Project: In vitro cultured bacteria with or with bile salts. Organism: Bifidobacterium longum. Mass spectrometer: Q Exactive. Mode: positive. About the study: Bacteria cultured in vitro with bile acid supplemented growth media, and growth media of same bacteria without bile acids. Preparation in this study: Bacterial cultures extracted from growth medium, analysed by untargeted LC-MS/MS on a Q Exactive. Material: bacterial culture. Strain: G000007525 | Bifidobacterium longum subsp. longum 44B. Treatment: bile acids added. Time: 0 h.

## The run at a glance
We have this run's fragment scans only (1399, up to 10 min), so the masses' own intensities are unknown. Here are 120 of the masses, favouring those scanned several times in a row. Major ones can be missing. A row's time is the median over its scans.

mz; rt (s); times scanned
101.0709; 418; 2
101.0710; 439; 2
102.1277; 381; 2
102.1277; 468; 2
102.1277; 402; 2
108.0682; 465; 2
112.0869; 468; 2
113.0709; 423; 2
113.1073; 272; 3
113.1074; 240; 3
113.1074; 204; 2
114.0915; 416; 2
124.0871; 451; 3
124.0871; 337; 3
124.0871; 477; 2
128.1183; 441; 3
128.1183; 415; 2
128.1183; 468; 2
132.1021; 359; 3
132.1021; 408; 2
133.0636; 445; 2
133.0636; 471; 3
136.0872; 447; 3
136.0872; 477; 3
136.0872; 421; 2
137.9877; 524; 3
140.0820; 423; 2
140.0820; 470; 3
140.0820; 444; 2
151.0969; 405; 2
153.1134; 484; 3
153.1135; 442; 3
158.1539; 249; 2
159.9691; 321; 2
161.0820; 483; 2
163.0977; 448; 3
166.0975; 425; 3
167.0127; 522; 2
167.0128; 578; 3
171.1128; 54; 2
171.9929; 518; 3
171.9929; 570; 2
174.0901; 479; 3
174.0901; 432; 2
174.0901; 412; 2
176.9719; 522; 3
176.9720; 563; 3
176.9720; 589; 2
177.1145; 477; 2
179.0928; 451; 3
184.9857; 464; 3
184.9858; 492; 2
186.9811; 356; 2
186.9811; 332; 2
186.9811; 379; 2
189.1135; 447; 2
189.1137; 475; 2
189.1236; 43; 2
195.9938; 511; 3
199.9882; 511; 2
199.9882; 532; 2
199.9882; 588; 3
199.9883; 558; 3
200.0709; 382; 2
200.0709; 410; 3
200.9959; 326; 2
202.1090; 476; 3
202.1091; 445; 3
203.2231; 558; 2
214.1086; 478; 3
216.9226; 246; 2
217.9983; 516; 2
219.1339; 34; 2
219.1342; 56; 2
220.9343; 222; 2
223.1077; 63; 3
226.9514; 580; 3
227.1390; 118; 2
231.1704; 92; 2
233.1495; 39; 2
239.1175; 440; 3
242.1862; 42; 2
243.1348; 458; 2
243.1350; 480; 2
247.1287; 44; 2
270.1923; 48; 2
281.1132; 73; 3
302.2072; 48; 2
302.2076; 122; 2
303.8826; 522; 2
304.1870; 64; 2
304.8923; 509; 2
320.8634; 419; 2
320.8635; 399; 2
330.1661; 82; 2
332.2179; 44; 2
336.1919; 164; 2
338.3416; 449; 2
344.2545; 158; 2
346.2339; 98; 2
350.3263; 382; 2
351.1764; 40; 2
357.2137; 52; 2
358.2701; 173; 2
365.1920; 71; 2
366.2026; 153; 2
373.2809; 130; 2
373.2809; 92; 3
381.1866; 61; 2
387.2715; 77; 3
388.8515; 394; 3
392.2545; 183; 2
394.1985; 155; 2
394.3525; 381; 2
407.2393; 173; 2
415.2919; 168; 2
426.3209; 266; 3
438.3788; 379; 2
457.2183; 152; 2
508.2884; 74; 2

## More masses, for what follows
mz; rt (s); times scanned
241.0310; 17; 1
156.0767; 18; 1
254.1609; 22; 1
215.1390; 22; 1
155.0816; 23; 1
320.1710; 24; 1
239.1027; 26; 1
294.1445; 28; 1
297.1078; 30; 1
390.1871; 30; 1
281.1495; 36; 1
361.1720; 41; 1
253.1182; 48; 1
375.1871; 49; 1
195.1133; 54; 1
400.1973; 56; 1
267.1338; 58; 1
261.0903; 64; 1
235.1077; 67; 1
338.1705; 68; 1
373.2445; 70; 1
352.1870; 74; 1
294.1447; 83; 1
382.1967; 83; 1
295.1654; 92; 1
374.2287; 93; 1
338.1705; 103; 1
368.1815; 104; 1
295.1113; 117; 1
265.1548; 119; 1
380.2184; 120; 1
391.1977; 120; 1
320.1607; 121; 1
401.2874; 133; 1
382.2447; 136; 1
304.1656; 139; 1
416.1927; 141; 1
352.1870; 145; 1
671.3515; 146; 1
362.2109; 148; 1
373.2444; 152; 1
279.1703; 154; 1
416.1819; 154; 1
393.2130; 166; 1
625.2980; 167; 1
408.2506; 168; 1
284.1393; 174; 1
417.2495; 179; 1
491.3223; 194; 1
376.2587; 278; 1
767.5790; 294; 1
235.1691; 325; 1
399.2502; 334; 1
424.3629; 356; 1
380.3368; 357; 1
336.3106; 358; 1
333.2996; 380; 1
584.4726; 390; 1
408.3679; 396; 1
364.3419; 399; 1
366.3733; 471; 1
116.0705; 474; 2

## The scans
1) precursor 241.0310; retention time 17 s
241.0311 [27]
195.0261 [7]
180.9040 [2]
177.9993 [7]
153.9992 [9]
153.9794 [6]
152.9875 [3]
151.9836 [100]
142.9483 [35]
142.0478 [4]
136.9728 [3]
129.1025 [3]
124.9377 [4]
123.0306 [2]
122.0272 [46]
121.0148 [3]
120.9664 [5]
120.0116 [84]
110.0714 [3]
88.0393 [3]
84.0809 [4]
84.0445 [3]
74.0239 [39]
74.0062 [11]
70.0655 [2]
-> Level 2: Cystine | C6H12N2O4S2 | [M+H]+ | S(CC(N)C(=O)O)SCC(N)C(=O)O. Belongs to Organic acids and derivatives > Carboxylic acids and derivatives.
Assigned peaks: 74.0062 C2H4NS+ | 74.0239 C2H4NO2+ | 88.0393 C3H6NO2+ | 120.0116 C3H6NO2S+ | 122.0272 C3H8NO2S+ | 136.9728 C3H5O2S2+ | 151.9836 C3H6NO2S2+ loss of C3H7NO2 | 153.9992 C3H8NO2S2+ loss of C3H5NO2 | 177.9993 C5H8NO2S2+ loss of CH5NO2 | 195.0261 C5H11N2O2S2+ loss of CH2O2 | 241.0311 C6H13N2O4S2+ (precursor)

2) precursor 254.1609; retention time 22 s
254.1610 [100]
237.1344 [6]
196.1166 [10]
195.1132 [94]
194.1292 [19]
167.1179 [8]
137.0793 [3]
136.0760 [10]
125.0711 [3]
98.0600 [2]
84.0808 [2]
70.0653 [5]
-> Tentatively Verpacamide A, NC(N)=NCCCC1NC(=O)C2CCCN2C1=O or a related isomer (C11H19N5O2, [M+H]+). Confidence 0.59. Likely class: Carboxylic acids and derivatives.
Assigned peaks: 70.0653 C4H8N+ | 136.0760 C8H10NO+ | 167.1179 C9H15N2O+ loss of C2H5N3O | 194.1292 C10H16N3O+ loss of CH4N2O | 195.1132 C10H15N2O2+ loss of CH5N3 | 237.1344 C11H17N4O2+ loss of NH3 | 254.1610 C11H20N5O2+ (precursor)

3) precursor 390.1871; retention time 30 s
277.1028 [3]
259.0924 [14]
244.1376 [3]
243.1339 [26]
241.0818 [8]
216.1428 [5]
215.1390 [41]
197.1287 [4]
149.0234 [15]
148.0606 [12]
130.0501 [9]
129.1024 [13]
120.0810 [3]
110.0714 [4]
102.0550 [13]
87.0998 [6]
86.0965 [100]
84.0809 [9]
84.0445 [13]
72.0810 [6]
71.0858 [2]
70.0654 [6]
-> Tentatively Leu-Glu-Glu, CC(C)CC(N)C(=O)NC(CCC(=O)O)C(=O)NC(CCC(=O)O)C(=O)O or a related isomer (C16H27N3O8, [M+H]+). Confidence 0.52. Likely class: Polypeptides.
Assigned peaks: 70.0654 C4H8N+ | 72.0810 C4H10N+ | 84.0445 C4H6NO+ | 84.0809 C5H10N+ | 86.0965 C5H12N+ | 102.0550 C4H8NO2+ | 129.1024 C6H13N2O+ | 130.0501 C5H8NO3+ | 148.0606 C5H10NO4+ | 149.0234 C8H5O3+ | 215.1390 C10H19N2O3+ | 241.0818 C10H13N2O5+ | 243.1339 C11H19N2O4+ | 259.0924 C10H15N2O6+
Possible structures for C16H27N3O8 [M+H]+ (probability): Leu-Glu-Glu, CC(C)CC(N)C(=O)NC(CCC(=O)O)C(=O)NC(CCC(=O)O)C(=O)O: 0.40 | Ile-Glu-Glu, CCC(C)C(N)C(=O)NC(CCC(=O)O)C(=O)NC(CCC(=O)O)C(=O)O: 0.06 | none of these: 0.54

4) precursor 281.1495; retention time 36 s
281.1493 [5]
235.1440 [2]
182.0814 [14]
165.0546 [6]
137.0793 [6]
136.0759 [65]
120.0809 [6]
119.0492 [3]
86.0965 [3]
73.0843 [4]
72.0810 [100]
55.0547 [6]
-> C14H20N2O4, [M+H]+: Val-Tyr or an isomer (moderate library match). CC(C)C(N)C(=O)NC(Cc1ccc(O)cc1)C(=O)O. Belongs to Organic acids and derivatives / Carboxylic acids and derivatives.
Assigned peaks: 55.0547 C4H7+ | 72.0810 C4H10N+ | 119.0492 C8H7O+ | 136.0759 C8H10NO+ | 165.0546 C9H9O3+ | 182.0814 C9H12NO3+ loss of C5H9NO | 235.1440 C13H19N2O2+ loss of CH2O2 | 281.1493 C14H21N2O4+ (precursor)

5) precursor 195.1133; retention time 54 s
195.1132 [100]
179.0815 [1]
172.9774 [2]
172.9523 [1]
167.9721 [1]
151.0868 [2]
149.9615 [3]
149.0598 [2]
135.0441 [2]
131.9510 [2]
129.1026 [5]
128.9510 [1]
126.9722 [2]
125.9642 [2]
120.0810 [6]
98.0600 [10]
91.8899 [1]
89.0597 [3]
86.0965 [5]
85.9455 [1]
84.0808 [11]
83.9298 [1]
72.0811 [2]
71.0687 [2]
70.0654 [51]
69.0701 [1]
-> Tentatively O=C1C2CCCN2C(=O)C2CCCN12 or a related isomer (C10H14N2O2, [M+H]+). Confidence 0.61. Likely class: Carboxylic acids and derivatives.
Assigned peaks: 70.0654 C4H8N+ | 72.0811 C4H10N+ | 84.0808 C5H10N+ | 86.0965 C5H12N+ | 98.0600 C5H8NO+ loss of C5H7NO | 120.0810 C8H10N+ loss of C2H5NO2 | 129.1026 C6H13N2O+ loss of C4H2O | 135.0441 C8H7O2+ loss of C2H8N2 | 151.0868 C8H11N2O+ loss of C2H4O | 195.1132 C10H15N2O2+ (precursor)

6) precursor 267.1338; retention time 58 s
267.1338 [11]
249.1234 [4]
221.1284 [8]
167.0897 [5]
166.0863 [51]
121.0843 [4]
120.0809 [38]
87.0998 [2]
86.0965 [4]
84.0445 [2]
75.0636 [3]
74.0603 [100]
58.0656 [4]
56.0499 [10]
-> [M+H]+ of H-Thr-Phe-OH (C13H18N2O4); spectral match. CC(O)C(N)C(=O)NC(Cc1ccccc1)C(=O)O. Compound class: Organic acids and derivatives > Carboxylic acids and derivatives.
Assigned peaks: 56.0499 C3H6N+ | 58.0656 C3H8N+ | 74.0603 C3H8NO+ | 84.0445 C4H6NO+ | 86.0965 C5H12N+ | 120.0809 C8H10N+ phenylalanine immonium | 166.0863 C9H12NO2+ (piece *NC(Cc1ccccc1)C(=O)O) | 221.1284 C12H17N2O2+ loss of CH2O2 | 249.1234 C13H17N2O3+ loss of H2O | 267.1338 C13H19N2O4+ (precursor)

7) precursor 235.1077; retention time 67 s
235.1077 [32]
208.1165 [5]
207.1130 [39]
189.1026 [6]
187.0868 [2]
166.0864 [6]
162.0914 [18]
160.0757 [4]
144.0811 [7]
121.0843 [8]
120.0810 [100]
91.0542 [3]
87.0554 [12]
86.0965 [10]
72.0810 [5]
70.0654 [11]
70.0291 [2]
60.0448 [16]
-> Tentatively CYCLO(-PHE-SER), O=C1NC(Cc2ccccc2)C(=O)NC1CO or a related isomer (C12H14N2O3, [M+H]+). Confidence 0.61. Likely class: Carboxylic acids and derivatives.
Assigned peaks: 60.0448 C2H6NO+ | 70.0654 C4H8N+ | 72.0810 C4H10N+ | 87.0554 C3H7N2O+ | 120.0810 C8H10N+ | 144.0811 C10H10N+ loss of C2H5NO3 | 160.0757 C10H10NO+ loss of C2H5NO2 | 162.0914 C10H12NO+ loss of C2H3NO2 | 166.0864 C9H12NO2+ loss of C3H3NO | 189.1026 C11H13N2O+ loss of CH2O2 | 207.1130 C11H15N2O2+ loss of CO | 235.1077 C12H15N2O3+ (precursor)

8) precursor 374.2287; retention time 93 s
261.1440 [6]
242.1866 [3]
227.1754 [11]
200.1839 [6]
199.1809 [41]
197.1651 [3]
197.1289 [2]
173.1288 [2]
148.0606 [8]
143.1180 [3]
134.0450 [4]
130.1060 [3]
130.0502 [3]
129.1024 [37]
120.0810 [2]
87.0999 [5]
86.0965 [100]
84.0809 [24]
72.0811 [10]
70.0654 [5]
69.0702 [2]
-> Tentatively Ile-Ile-Glu, CCC(C)C(N)C(=O)NC(C(=O)NC(CCC(=O)O)C(=O)O)C(C)CC or a related isomer (C17H31N3O6, [M+H]+). Confidence 0.51.
Assigned peaks: 70.0654 C4H8N+ | 72.0811 C4H10N+ | 84.0809 C5H10N+ | 86.0965 C5H12N+ | 129.1024 C6H13N2O+ | 148.0606 C5H10NO4+ | 199.1809 C11H23N2O+ | 227.1754 C12H23N2O2+ | 261.1440 C11H21N2O5+
Possible structures for C17H31N3O6 [M+H]+ (probability): Ile-Ile-Glu, CCC(C)C(N)C(=O)NC(C(=O)NC(CCC(=O)O)C(=O)O)C(C)CC: 0.16 | Leu-Leu-Glu, CC(C)CC(N)C(=O)NC(CC(C)C)C(=O)NC(CCC(=O)O)C(=O)O: 0.10 | Ile-Leu-Glu, CCC(C)C(N)C(=O)NC(CC(C)C)C(=O)NC(CCC(=O)O)C(=O)O: 0.07 | Leu-Ile-Glu, CCC(C)C(NC(=O)C(N)CC(C)C)C(=O)NC(CCC(=O)O)C(=O)O: 0.05 | none of these: 0.62

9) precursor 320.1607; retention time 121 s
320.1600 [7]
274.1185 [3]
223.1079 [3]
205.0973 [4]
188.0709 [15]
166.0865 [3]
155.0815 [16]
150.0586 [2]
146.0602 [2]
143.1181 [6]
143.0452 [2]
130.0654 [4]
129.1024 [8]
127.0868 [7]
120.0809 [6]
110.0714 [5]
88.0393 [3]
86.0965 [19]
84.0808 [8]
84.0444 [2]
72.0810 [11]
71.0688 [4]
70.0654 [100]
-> Tentatively Pro-Gly-Phe, O=C(CNC(=O)C1CCCN1)NC(Cc1ccccc1)C(=O)O or a related isomer (C16H21N3O4, [M+H]+). Confidence 0.65.
Assigned peaks: 70.0654 C4H8N+ | 72.0810 C4H10N+ | 84.0808 C5H10N+ | 86.0965 C5H12N+ | 110.0714 C5H8N3+ | 120.0809 C8H10N+ | 127.0868 C6H11N2O+ | 129.1024 C6H13N2O+ | 130.0654 C9H8N+ | 143.1181 C7H15N2O+ | 155.0815 C7H11N2O2+ | 188.0709 C11H10NO2+ | 320.1600 C16H22N3O4+ (precursor)

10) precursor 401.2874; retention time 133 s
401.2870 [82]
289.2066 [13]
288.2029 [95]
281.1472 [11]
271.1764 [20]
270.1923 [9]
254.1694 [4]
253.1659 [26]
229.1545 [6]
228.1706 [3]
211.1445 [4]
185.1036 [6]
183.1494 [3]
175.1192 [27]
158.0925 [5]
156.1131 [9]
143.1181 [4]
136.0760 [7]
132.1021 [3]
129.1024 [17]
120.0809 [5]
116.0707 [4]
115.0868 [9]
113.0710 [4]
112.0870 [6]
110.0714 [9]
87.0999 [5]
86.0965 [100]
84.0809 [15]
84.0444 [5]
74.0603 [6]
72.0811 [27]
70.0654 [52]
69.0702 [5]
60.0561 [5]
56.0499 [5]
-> Tentatively Ile-Arg-Leu, CCC(C)C(N)C(=O)NC(CCCN=C(N)N)C(=O)NC(CC(C)C)C(=O)O or a related isomer (C18H36N6O4, [M+H]+). Confidence 0.52. Likely class: Polypeptides.
Assigned peaks: 56.0499 C3H6N+ | 69.0702 C5H9+ | 70.0654 C4H8N+ | 72.0811 C4H10N+ | 74.0603 C3H8NO+ | 84.0444 C4H6NO+ | 84.0809 C5H10N+ | 86.0965 C5H12N+ | 110.0714 C5H8N3+ | 112.0870 C5H10N3+ | 113.0710 C5H9N2O+ | 115.0868 C5H11N2O+ | 116.0707 C5H10NO2+ | 120.0809 C8H10N+ | 129.1024 C6H13N2O+ | 136.0760 C8H10NO+ | 143.1181 C7H15N2O+ | 156.1131 C7H14N3O+ | 158.0925 C6H12N3O2+ | 175.1192 C6H15N4O2+ | 185.1036 C7H13N4O2+ | 229.1545 C11H21N2O3+ | 253.1659 C12H21N4O2+ | 270.1923 C12H24N5O2+ | 271.1764 C12H23N4O3+ | 288.2029 C12H26N5O3+ | 401.2870 C18H37N6O4+ (precursor)

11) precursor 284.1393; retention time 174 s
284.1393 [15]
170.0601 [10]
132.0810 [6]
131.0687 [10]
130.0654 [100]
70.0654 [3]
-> Level 2: cyclo(L-Trp-L-Pro) | C16H17N3O2 | [M+H]+ | O=C1NC(Cc2c[nH]c3ccccc23)C(=O)N2CCCC12. (Organic acids and derivatives > Carboxylic acids and derivatives).
Assigned peaks: 130.0654 C9H8N+ indolylmethyl (quinolinium) | 132.0810 C9H10N+ (piece *Cc1c[nH]c2ccccc12) | 170.0601 C11H8NO+ | 284.1393 C16H18N3O2+ (precursor)

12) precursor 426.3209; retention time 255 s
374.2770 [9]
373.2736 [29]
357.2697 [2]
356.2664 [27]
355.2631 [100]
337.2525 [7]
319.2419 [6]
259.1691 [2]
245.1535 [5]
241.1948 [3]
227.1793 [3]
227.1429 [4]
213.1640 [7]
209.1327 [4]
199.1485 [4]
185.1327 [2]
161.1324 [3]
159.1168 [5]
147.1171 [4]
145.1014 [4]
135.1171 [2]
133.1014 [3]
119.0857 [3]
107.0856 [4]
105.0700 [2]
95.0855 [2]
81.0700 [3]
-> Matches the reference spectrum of cholic acid. Formula C24H40O5, ion [M+NH4]+, structure CC(CCC(=O)O)C1CCC2C3C(O)CC4CC(O)CCC4(C)C3CC(O)C12C. Belongs to Lipids and lipid-like molecules > Steroids and steroid derivatives.
Assigned peaks: 81.0700 C6H9+ | 95.0855 C7H11+ | 105.0700 C8H9+ | 107.0856 C8H11+ | 119.0857 C9H11+ | 133.1014 C10H13+ | 135.1171 C10H15+ | 145.1014 C11H13+ | 147.1171 C11H15+ | 159.1168 C12H15+ | 161.1324 C12H17+ | 185.1327 C14H17+ | 199.1485 C15H19+ | 209.1327 C16H17+ | 213.1640 C16H21+ | 227.1429 C16H19O+ | 227.1793 C17H23+ | 337.2525 C24H33O+ | 355.2631 C24H35O2+ | 373.2736 C24H37O3+ loss of 2 H2O + NH3

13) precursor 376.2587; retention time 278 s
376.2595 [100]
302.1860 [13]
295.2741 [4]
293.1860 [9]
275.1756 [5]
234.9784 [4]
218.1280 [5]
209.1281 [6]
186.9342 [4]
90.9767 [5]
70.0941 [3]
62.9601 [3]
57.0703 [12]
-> Tentatively CC(C)(C)C(=O)Nc1cc(NC(=O)C(C)(C)C)cc(NC(=O)C(C)(C)C)c1 (C21H33N3O3, [M+H]+). This scan alone may not settle the call. Confidence 0.68.
Assigned peaks: 57.0703 C4H9+ | 209.1281 C11H17N2O2+ | 218.1280 C12H16N3O+ | 275.1756 C16H23N2O2+ | 293.1860 C16H25N2O3+ loss of C5H9N | 302.1860 C17H24N3O2+ loss of C4H10O | 376.2595 C21H34N3O3+ (precursor)
Possible structures for C21H33N3O3 [M+H]+ (probability): CC(C)(C)C(=O)Nc1cc(NC(=O)C(C)(C)C)cc(NC(=O)C(C)(C)C)c1: 0.68 | none of these: 0.32

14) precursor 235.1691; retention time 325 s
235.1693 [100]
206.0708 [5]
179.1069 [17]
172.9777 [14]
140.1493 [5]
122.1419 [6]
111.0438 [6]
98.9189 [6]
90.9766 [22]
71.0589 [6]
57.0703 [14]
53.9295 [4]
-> Likely 3,5-Ditert-butyl-4-hydroxybenzaldehyde, CC(C)(C)c1cc(C=O)cc(C(C)(C)C)c1O (C15H22O2, [M+H]+).

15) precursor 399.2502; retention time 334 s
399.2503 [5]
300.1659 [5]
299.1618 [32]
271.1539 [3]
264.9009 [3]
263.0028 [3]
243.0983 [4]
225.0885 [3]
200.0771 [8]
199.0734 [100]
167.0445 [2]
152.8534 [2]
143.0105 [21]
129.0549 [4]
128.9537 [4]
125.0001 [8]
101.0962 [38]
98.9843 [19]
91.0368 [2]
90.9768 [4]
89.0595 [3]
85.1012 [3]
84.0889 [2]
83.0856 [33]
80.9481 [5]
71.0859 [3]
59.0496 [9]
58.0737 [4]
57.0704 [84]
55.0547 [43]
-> Tri(butoxyethyl)phosphate, CCCCOCCOP(=O)(OCCOCCCC)OCCOCCCC; C18H39O7P, [M+H]+. No standard was run. Confidence 0.96. Likely class: Organic phosphoric acids and derivatives.
Assigned peaks: 55.0547 C4H7+ | 57.0704 C4H9+ (piece *CCCC) | 59.0496 C3H7O+ | 83.0856 C6H11+ | 98.9843 H4O4P+ | 101.0962 C6H13O+ (piece *CCOCCCC) | 125.0001 C2H6O4P+ | 129.0549 C6H9O3+ | 143.0105 C2H8O5P+ | 199.0734 C6H16O5P+ | 299.1618 C12H28O6P+ (piece *OP(=O)(OCCOCCCC)OCCOCCCC) | 399.2503 C18H40O7P+ (precursor)
Possible structures for C18H39O7P [M+H]+ (probability): Tri(butoxyethyl)phosphate, CCCCOCCOP(=O)(OCCOCCCC)OCCOCCCC: 0.96 | none of these: 0.04

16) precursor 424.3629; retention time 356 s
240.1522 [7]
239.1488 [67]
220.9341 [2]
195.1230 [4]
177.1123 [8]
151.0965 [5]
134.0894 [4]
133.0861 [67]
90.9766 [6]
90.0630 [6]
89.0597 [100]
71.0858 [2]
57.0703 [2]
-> [M+NH4]+ of C22H46O6; probably Laureth-5, CCCCCCCCCCCCOCCOCCOCCOCCOCCO or a near isomer. Confidence 0.78. Likely class: Organooxygen compounds.
Assigned peaks: 151.0965 C6H15O4+ | 195.1230 C8H19O5+ | 239.1488 C10H23O6+
Possible structures for C22H46O6 [M+NH4]+ (probability): Laureth-5, CCCCCCCCCCCCOCCOCCOCCOCCOCCO: 0.49 | CCCCCCCCCCC(C)OCCOCCOCCOCCOCCO: 0.17 | CCCCCCCCCC(CC)OCCOCCOCCOCCOCCO: 0.09 | CCCCCCCC(CCCC)OCCOCCOCCOCCOCCO: 0.04 | none of these: 0.21

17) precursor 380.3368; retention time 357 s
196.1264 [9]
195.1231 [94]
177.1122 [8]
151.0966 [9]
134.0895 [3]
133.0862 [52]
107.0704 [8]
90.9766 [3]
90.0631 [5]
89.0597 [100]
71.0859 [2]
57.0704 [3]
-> Tentatively 3,6,9,12-Tetraoxatetracosan-1-ol, CCCCCCCCCCCCOCCOCCOCCOCCO or a related isomer (C20H42O5, [M+NH4]+). Confidence 0.69. Likely class: Organooxygen compounds.
Assigned peaks: 107.0704 C4H11O3+ | 151.0966 C6H15O4+ | 195.1231 C8H19O5+

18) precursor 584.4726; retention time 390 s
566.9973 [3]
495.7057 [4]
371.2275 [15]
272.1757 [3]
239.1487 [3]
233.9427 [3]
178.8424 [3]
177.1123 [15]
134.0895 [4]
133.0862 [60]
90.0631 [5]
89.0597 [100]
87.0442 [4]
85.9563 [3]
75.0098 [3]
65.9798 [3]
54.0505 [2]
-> Tentatively CCCCCCCCCCCCCCOCCOCCOCCOCCOCCOCCOCCOCCO or a related isomer (C30H62O9, [M+NH4]+). Confidence 0.59. Likely class: Organooxygen compounds.
Assigned peaks: 87.0442 C4H7O2+ | 89.0597 C4H9O2+ | 133.0862 C6H13O3+ | 177.1123 C8H17O4+ | 371.2275 C16H35O9+

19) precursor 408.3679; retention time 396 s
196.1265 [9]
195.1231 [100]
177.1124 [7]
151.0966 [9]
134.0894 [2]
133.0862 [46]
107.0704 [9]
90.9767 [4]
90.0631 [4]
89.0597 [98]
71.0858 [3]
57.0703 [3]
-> Tentatively 2-[2-[2-(2-tetradecoxyethoxy)ethoxy]ethoxy]ethanol, CCCCCCCCCCCCCCOCCOCCOCCOCCO or a related isomer (C22H46O5, [M+NH4]+). Confidence 0.64. Likely class: Organooxygen compounds.
Assigned peaks: 107.0704 C4H11O3+ | 151.0966 C6H15O4+ | 195.1231 C8H19O5+

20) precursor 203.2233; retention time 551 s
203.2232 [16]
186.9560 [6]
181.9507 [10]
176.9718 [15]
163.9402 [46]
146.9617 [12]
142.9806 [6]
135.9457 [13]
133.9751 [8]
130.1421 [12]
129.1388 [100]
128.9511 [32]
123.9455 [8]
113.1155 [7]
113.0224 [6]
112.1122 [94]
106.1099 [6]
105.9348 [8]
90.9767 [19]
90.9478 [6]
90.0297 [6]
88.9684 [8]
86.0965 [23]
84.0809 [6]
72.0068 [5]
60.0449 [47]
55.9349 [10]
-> Likely Spermine, NCCCNCCCCNCCCN (C10H26N4, [M+H]+). Some main peaks are unassigned, so the spectrum may be mixed.

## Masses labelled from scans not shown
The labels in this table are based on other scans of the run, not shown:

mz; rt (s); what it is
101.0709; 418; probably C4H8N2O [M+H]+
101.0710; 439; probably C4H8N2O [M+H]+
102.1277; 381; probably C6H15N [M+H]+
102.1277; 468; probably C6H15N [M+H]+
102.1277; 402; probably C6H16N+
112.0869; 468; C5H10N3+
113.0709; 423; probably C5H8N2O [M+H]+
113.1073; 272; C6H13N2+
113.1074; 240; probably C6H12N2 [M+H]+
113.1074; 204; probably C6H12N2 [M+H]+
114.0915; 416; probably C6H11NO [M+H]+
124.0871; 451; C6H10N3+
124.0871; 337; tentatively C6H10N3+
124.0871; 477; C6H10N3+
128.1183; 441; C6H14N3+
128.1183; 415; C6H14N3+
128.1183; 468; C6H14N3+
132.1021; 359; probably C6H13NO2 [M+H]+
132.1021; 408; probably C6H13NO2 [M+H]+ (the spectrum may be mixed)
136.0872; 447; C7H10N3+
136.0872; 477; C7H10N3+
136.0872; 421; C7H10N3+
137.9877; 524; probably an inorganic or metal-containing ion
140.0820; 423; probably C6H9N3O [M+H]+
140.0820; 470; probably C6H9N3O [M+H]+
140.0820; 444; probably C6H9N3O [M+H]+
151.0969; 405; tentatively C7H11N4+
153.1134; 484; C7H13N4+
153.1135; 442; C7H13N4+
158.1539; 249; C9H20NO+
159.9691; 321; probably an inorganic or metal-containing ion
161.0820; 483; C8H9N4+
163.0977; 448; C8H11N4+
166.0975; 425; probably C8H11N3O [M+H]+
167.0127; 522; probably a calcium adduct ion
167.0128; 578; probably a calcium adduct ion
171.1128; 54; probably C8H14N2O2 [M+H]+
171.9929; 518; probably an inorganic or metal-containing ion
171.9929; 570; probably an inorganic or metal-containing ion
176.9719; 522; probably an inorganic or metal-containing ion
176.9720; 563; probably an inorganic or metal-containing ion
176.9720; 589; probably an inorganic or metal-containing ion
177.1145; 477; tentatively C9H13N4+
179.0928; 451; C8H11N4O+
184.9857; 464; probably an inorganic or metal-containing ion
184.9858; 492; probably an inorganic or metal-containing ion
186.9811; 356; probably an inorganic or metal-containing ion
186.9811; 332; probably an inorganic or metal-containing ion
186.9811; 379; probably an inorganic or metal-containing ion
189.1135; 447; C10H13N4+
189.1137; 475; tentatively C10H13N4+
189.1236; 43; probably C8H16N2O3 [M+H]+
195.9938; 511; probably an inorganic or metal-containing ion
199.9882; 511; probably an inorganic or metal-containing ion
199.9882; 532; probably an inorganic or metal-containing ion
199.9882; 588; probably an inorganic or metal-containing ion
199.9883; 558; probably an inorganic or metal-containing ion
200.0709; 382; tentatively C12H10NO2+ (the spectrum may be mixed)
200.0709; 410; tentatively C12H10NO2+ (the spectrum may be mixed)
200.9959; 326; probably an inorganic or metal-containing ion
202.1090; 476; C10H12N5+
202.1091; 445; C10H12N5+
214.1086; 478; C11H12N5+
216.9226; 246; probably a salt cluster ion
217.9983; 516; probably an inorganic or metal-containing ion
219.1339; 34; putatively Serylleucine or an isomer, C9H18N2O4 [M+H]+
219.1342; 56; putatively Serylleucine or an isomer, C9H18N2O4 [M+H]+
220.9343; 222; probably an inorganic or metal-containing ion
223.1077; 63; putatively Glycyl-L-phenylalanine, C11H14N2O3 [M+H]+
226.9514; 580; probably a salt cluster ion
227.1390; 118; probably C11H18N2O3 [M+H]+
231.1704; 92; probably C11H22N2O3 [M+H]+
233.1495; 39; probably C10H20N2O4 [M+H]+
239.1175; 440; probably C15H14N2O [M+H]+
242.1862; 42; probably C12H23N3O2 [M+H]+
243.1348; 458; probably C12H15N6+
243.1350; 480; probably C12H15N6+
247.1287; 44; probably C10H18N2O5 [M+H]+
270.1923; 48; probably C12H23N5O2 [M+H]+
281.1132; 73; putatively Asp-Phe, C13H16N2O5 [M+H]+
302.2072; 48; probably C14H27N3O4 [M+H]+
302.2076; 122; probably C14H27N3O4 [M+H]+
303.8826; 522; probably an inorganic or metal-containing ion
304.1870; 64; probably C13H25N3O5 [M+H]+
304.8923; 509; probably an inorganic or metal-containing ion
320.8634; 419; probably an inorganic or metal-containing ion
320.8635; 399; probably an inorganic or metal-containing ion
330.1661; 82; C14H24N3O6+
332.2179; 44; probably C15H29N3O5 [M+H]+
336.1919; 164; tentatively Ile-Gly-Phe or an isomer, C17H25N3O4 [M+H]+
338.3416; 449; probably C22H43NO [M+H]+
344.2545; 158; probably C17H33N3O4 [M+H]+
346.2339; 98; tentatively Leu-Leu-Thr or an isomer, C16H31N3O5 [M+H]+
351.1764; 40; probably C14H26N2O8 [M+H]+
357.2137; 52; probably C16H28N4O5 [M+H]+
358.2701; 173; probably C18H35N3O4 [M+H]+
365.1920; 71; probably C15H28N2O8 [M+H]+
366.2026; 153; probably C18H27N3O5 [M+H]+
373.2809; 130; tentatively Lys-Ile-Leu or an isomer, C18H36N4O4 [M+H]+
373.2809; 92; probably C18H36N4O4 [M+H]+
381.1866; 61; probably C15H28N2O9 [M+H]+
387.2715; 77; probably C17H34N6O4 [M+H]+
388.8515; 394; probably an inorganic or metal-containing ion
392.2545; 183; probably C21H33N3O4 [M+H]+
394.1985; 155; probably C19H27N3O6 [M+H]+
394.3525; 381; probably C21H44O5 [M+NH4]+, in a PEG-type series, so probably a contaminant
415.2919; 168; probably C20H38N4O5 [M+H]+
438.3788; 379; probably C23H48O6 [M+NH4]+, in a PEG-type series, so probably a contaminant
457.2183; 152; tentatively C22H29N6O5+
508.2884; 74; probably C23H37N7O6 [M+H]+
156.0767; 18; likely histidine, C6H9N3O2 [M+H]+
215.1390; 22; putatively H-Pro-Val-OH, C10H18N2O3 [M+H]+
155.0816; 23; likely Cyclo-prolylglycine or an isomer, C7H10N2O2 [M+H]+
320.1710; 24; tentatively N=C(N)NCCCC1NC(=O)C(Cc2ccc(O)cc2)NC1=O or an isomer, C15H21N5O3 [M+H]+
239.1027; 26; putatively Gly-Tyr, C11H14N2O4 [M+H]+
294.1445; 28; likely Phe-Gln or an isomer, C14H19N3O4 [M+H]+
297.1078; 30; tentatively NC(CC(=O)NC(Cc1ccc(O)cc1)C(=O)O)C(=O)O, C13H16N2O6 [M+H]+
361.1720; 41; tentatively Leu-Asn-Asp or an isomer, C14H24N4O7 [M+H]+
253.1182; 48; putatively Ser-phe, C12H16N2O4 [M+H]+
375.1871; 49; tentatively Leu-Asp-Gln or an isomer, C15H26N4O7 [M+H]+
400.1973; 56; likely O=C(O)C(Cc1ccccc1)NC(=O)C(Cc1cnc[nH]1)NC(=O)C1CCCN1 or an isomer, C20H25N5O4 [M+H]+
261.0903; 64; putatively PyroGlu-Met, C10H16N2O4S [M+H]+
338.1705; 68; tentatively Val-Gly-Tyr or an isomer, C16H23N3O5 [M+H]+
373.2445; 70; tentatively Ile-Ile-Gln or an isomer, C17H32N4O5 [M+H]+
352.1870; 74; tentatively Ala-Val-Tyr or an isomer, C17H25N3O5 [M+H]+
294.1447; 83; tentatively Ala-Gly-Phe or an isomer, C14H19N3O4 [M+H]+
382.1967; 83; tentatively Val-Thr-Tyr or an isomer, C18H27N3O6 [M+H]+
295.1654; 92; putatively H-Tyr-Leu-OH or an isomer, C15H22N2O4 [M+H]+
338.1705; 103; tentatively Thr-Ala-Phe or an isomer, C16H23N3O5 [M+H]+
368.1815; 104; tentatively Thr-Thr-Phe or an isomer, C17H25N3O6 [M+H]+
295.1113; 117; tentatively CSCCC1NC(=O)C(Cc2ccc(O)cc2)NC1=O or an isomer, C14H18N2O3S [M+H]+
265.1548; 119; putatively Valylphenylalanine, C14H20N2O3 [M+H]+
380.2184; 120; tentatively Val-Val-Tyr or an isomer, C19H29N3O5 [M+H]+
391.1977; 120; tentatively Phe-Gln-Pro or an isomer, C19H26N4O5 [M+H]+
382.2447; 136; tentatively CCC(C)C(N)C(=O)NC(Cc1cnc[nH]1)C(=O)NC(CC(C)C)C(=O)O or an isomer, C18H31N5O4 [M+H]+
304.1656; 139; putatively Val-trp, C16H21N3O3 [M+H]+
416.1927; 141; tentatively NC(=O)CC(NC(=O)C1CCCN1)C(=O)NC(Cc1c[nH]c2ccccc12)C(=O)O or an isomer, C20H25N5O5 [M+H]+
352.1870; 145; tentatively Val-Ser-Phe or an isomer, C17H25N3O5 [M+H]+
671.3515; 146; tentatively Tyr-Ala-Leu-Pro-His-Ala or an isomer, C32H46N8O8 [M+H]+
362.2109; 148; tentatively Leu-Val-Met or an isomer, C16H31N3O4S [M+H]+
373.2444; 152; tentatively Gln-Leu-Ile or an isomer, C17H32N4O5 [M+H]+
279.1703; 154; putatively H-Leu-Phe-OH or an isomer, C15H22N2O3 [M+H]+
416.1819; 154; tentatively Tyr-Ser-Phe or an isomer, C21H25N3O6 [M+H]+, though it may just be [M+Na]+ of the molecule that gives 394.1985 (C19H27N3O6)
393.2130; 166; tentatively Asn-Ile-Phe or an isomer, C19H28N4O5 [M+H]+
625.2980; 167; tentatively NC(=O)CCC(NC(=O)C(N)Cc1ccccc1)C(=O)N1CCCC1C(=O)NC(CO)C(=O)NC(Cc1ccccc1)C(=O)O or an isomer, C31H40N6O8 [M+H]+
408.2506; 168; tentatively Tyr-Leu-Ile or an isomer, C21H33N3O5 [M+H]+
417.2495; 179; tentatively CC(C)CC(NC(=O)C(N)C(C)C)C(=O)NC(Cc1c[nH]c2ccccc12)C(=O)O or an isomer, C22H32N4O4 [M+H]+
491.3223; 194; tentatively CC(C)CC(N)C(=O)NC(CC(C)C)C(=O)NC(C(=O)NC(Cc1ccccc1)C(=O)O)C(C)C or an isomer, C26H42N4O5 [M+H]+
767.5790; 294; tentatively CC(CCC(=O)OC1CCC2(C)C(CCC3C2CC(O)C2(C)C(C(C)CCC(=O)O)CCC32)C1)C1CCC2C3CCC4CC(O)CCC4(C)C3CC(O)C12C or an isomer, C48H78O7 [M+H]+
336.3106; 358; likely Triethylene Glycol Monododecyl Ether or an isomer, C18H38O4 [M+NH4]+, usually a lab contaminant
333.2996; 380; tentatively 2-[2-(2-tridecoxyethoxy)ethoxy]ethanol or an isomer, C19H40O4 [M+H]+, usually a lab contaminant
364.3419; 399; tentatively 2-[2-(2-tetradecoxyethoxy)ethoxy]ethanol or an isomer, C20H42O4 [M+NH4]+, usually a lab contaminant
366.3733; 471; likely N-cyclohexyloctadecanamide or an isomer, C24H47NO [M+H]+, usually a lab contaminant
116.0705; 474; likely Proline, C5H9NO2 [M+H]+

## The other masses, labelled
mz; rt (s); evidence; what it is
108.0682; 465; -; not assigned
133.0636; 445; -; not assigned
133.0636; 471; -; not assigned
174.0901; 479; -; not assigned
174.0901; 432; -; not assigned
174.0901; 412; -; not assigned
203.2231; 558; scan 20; likely Spermine, C10H26N4 [M+H]+ (the spectrum may be mixed)
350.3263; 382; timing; probably [M+NH4]+ of the molecule that gives 333.2996 (tentatively 2-[2-(2-tridecoxyethoxy)ethoxy]ethanol or an isomer), usually a lab contaminant
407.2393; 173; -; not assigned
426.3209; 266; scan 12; putatively cholic acid, C24H40O5 [M+NH4]+
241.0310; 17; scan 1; putatively Cystine, C6H12N2O4S2 [M+H]+
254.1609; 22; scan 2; tentatively Verpacamide A or an isomer, C11H19N5O2 [M+H]+
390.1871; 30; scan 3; tentatively Leu-Glu-Glu or an isomer, C16H27N3O8 [M+H]+
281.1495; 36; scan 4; tentatively Val-Tyr or an isomer, C14H20N2O4 [M+H]+
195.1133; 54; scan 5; tentatively O=C1C2CCCN2C(=O)C2CCCN12 or an isomer, C10H14N2O2 [M+H]+
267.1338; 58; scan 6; putatively H-Thr-Phe-OH, C13H18N2O4 [M+H]+
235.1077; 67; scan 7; tentatively CYCLO(-PHE-SER) or an isomer, C12H14N2O3 [M+H]+
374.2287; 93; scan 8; tentatively Ile-Ile-Glu or an isomer, C17H31N3O6 [M+H]+
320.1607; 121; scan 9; tentatively Pro-Gly-Phe or an isomer, C16H21N3O4 [M+H]+
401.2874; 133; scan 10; tentatively Ile-Arg-Leu or an isomer, C18H36N6O4 [M+H]+
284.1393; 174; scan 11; putatively cyclo(L-Trp-L-Pro), C16H17N3O2 [M+H]+
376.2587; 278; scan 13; tentatively CC(C)(C)C(=O)Nc1cc(NC(=O)C(C)(C)C)cc(NC(=O)C(C)(C)C)c1, C21H33N3O3 [M+H]+, usually a lab contaminant
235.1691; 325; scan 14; likely 3,5-Ditert-butyl-4-hydroxybenzaldehyde, C15H22O2 [M+H]+, usually a lab contaminant
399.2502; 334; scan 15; Tri(butoxyethyl)phosphate, C18H39O7P [M+H]+, usually a lab contaminant
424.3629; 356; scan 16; likely Laureth-5 or an isomer, C22H46O6 [M+NH4]+, usually a lab contaminant
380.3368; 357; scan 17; tentatively 3,6,9,12-Tetraoxatetracosan-1-ol or an isomer, C20H42O5 [M+NH4]+, usually a lab contaminant
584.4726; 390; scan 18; tentatively CCCCCCCCCCCCCCOCCOCCOCCOCCOCCOCCOCCOCCO or an isomer, C30H62O9 [M+NH4]+, usually a lab contaminant
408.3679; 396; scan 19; tentatively 2-[2-[2-(2-tetradecoxyethoxy)ethoxy]ethoxy]ethanol or an isomer, C22H46O5 [M+NH4]+, usually a lab contaminant

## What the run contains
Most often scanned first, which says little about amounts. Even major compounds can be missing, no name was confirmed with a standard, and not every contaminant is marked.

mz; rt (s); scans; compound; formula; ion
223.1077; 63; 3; putatively Glycyl-L-phenylalanine; C11H14N2O3; [M+H]+
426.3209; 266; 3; putatively cholic acid; C24H40O5; [M+NH4]+
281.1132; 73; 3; putatively Asp-Phe; C13H16N2O5; [M+H]+
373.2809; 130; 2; tentatively Lys-Ile-Leu or an isomer; C18H36N4O4; [M+H]+
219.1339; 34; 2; putatively Serylleucine or an isomer; C9H18N2O4; [M+H]+
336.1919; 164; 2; tentatively Ile-Gly-Phe or an isomer; C17H25N3O4; [M+H]+
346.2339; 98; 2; tentatively Leu-Leu-Thr or an isomer; C16H31N3O5; [M+H]+
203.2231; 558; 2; likely Spermine (the spectrum may be mixed); C10H26N4; [M+H]+
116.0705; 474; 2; likely Proline; C5H9NO2; [M+H]+
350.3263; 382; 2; tentatively 2-[2-(2-tridecoxyethoxy)ethoxy]ethanol or an isomer, usually a lab contaminant; C19H40O4; probably [M+NH4]+
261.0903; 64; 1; putatively PyroGlu-Met; C10H16N2O4S; [M+H]+
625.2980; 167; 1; tentatively NC(=O)CCC(NC(=O)C(N)Cc1ccccc1)C(=O)N1CCCC1C(=O)NC(CO)C(=O)NC(Cc1ccccc1)C(=O)O or an isomer; C31H40N6O8; [M+H]+
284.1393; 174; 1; putatively cyclo(L-Trp-L-Pro); C16H17N3O2; [M+H]+
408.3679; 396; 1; tentatively 2-[2-[2-(2-tetradecoxyethoxy)ethoxy]ethoxy]ethanol or an isomer, usually a lab contaminant; C22H46O5; [M+NH4]+
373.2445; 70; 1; tentatively Ile-Ile-Gln or an isomer; C17H32N4O5; [M+H]+
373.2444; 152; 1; tentatively Gln-Leu-Ile or an isomer; C17H32N4O5; [M+H]+
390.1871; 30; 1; tentatively Leu-Glu-Glu or an isomer; C16H27N3O8; [M+H]+
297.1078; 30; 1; tentatively NC(CC(=O)NC(Cc1ccc(O)cc1)C(=O)O)C(=O)O; C13H16N2O6; [M+H]+
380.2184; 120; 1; tentatively Val-Val-Tyr or an isomer; C19H29N3O5; [M+H]+
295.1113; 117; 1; tentatively CSCCC1NC(=O)C(Cc2ccc(O)cc2)NC1=O or an isomer; C14H18N2O3S; [M+H]+
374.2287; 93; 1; tentatively Ile-Ile-Glu or an isomer; C17H31N3O6; [M+H]+
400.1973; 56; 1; likely O=C(O)C(Cc1ccccc1)NC(=O)C(Cc1cnc[nH]1)NC(=O)C1CCCN1 or an isomer; C20H25N5O4; [M+H]+
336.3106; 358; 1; likely Triethylene Glycol Monododecyl Ether or an isomer, usually a lab contaminant; C18H38O4; [M+NH4]+
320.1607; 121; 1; tentatively Pro-Gly-Phe or an isomer; C16H21N3O4; [M+H]+
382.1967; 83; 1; tentatively Val-Thr-Tyr or an isomer; C18H27N3O6; [M+H]+
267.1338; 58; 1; putatively H-Thr-Phe-OH; C13H18N2O4; [M+H]+
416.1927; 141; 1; tentatively NC(=O)CC(NC(=O)C1CCCN1)C(=O)NC(Cc1c[nH]c2ccccc12)C(=O)O or an isomer; C20H25N5O5; [M+H]+
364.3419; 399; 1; tentatively 2-[2-(2-tetradecoxyethoxy)ethoxy]ethanol or an isomer, usually a lab contaminant; C20H42O4; [M+NH4]+
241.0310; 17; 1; putatively Cystine; C6H12N2O4S2; [M+H]+
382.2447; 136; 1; tentatively CCC(C)C(N)C(=O)NC(Cc1cnc[nH]1)C(=O)NC(CC(C)C)C(=O)O or an isomer; C18H31N5O4; [M+H]+
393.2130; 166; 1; tentatively Asn-Ile-Phe or an isomer; C19H28N4O5; [M+H]+
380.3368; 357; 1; tentatively 3,6,9,12-Tetraoxatetracosan-1-ol or an isomer, usually a lab contaminant; C20H42O5; [M+NH4]+
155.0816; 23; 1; likely Cyclo-prolylglycine or an isomer; C7H10N2O2; [M+H]+
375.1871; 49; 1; tentatively Leu-Asp-Gln or an isomer; C15H26N4O7; [M+H]+
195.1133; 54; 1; tentatively O=C1C2CCCN2C(=O)C2CCCN12 or an isomer; C10H14N2O2; [M+H]+
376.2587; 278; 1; tentatively CC(C)(C)C(=O)Nc1cc(NC(=O)C(C)(C)C)cc(NC(=O)C(C)(C)C)c1, usually a lab contaminant; C21H33N3O3; [M+H]+
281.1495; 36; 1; tentatively Val-Tyr or an isomer; C14H20N2O4; [M+H]+
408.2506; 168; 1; tentatively Tyr-Leu-Ile or an isomer; C21H33N3O5; [M+H]+
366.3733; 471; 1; likely N-cyclohexyloctadecanamide or an isomer, usually a lab contaminant; C24H47NO; [M+H]+
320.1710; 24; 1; tentatively N=C(N)NCCCC1NC(=O)C(Cc2ccc(O)cc2)NC1=O or an isomer; C15H21N5O3; [M+H]+
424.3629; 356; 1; likely Laureth-5 or an isomer, usually a lab contaminant; C22H46O6; [M+NH4]+
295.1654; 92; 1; putatively H-Tyr-Leu-OH or an isomer; C15H22N2O4; [M+H]+
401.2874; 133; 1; tentatively Ile-Arg-Leu or an isomer; C18H36N6O4; [M+H]+
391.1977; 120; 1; tentatively Phe-Gln-Pro or an isomer; C19H26N4O5; [M+H]+
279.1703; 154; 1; putatively H-Leu-Phe-OH or an isomer; C15H22N2O3; [M+H]+
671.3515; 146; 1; tentatively Tyr-Ala-Leu-Pro-His-Ala or an isomer; C32H46N8O8; [M+H]+
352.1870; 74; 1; tentatively Ala-Val-Tyr or an isomer; C17H25N3O5; [M+H]+
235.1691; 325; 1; likely 3,5-Ditert-butyl-4-hydroxybenzaldehyde, usually a lab contaminant; C15H22O2; [M+H]+
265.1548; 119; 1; putatively Valylphenylalanine; C14H20N2O3; [M+H]+
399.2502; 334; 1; Tri(butoxyethyl)phosphate, usually a lab contaminant; C18H39O7P; [M+H]+
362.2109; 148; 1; tentatively Leu-Val-Met or an isomer; C16H31N3O4S; [M+H]+
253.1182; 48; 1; putatively Ser-phe; C12H16N2O4; [M+H]+
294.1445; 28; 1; likely Phe-Gln or an isomer; C14H19N3O4; [M+H]+
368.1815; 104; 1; tentatively Thr-Thr-Phe or an isomer; C17H25N3O6; [M+H]+
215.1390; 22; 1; putatively H-Pro-Val-OH; C10H18N2O3; [M+H]+
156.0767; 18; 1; likely histidine; C6H9N3O2; [M+H]+
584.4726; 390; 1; tentatively CCCCCCCCCCCCCCOCCOCCOCCOCCOCCOCCOCCOCCO or an isomer, usually a lab contaminant; C30H62O9; [M+NH4]+
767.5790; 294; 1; tentatively CC(CCC(=O)OC1CCC2(C)C(CCC3C2CC(O)C2(C)C(C(C)CCC(=O)O)CCC32)C1)C1CCC2C3CCC4CC(O)CCC4(C)C3CC(O)C12C or an isomer; C48H78O7; [M+H]+
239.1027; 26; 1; putatively Gly-Tyr; C11H14N2O4; [M+H]+
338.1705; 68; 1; tentatively Val-Gly-Tyr or an isomer; C16H23N3O5; [M+H]+
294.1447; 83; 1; tentatively Ala-Gly-Phe or an isomer; C14H19N3O4; [M+H]+
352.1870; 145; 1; tentatively Val-Ser-Phe or an isomer; C17H25N3O5; [M+H]+
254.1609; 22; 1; tentatively Verpacamide A or an isomer; C11H19N5O2; [M+H]+
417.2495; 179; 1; tentatively CC(C)CC(NC(=O)C(N)C(C)C)C(=O)NC(Cc1c[nH]c2ccccc12)C(=O)O or an isomer; C22H32N4O4; [M+H]+
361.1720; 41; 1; tentatively Leu-Asn-Asp or an isomer; C14H24N4O7; [M+H]+
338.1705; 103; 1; tentatively Thr-Ala-Phe or an isomer; C16H23N3O5; [M+H]+
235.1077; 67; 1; tentatively CYCLO(-PHE-SER) or an isomer; C12H14N2O3; [M+H]+
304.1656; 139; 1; putatively Val-trp; C16H21N3O3; [M+H]+
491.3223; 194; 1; tentatively CC(C)CC(N)C(=O)NC(CC(C)C)C(=O)NC(C(=O)NC(Cc1ccccc1)C(=O)O)C(C)C or an isomer; C26H42N4O5; [M+H]+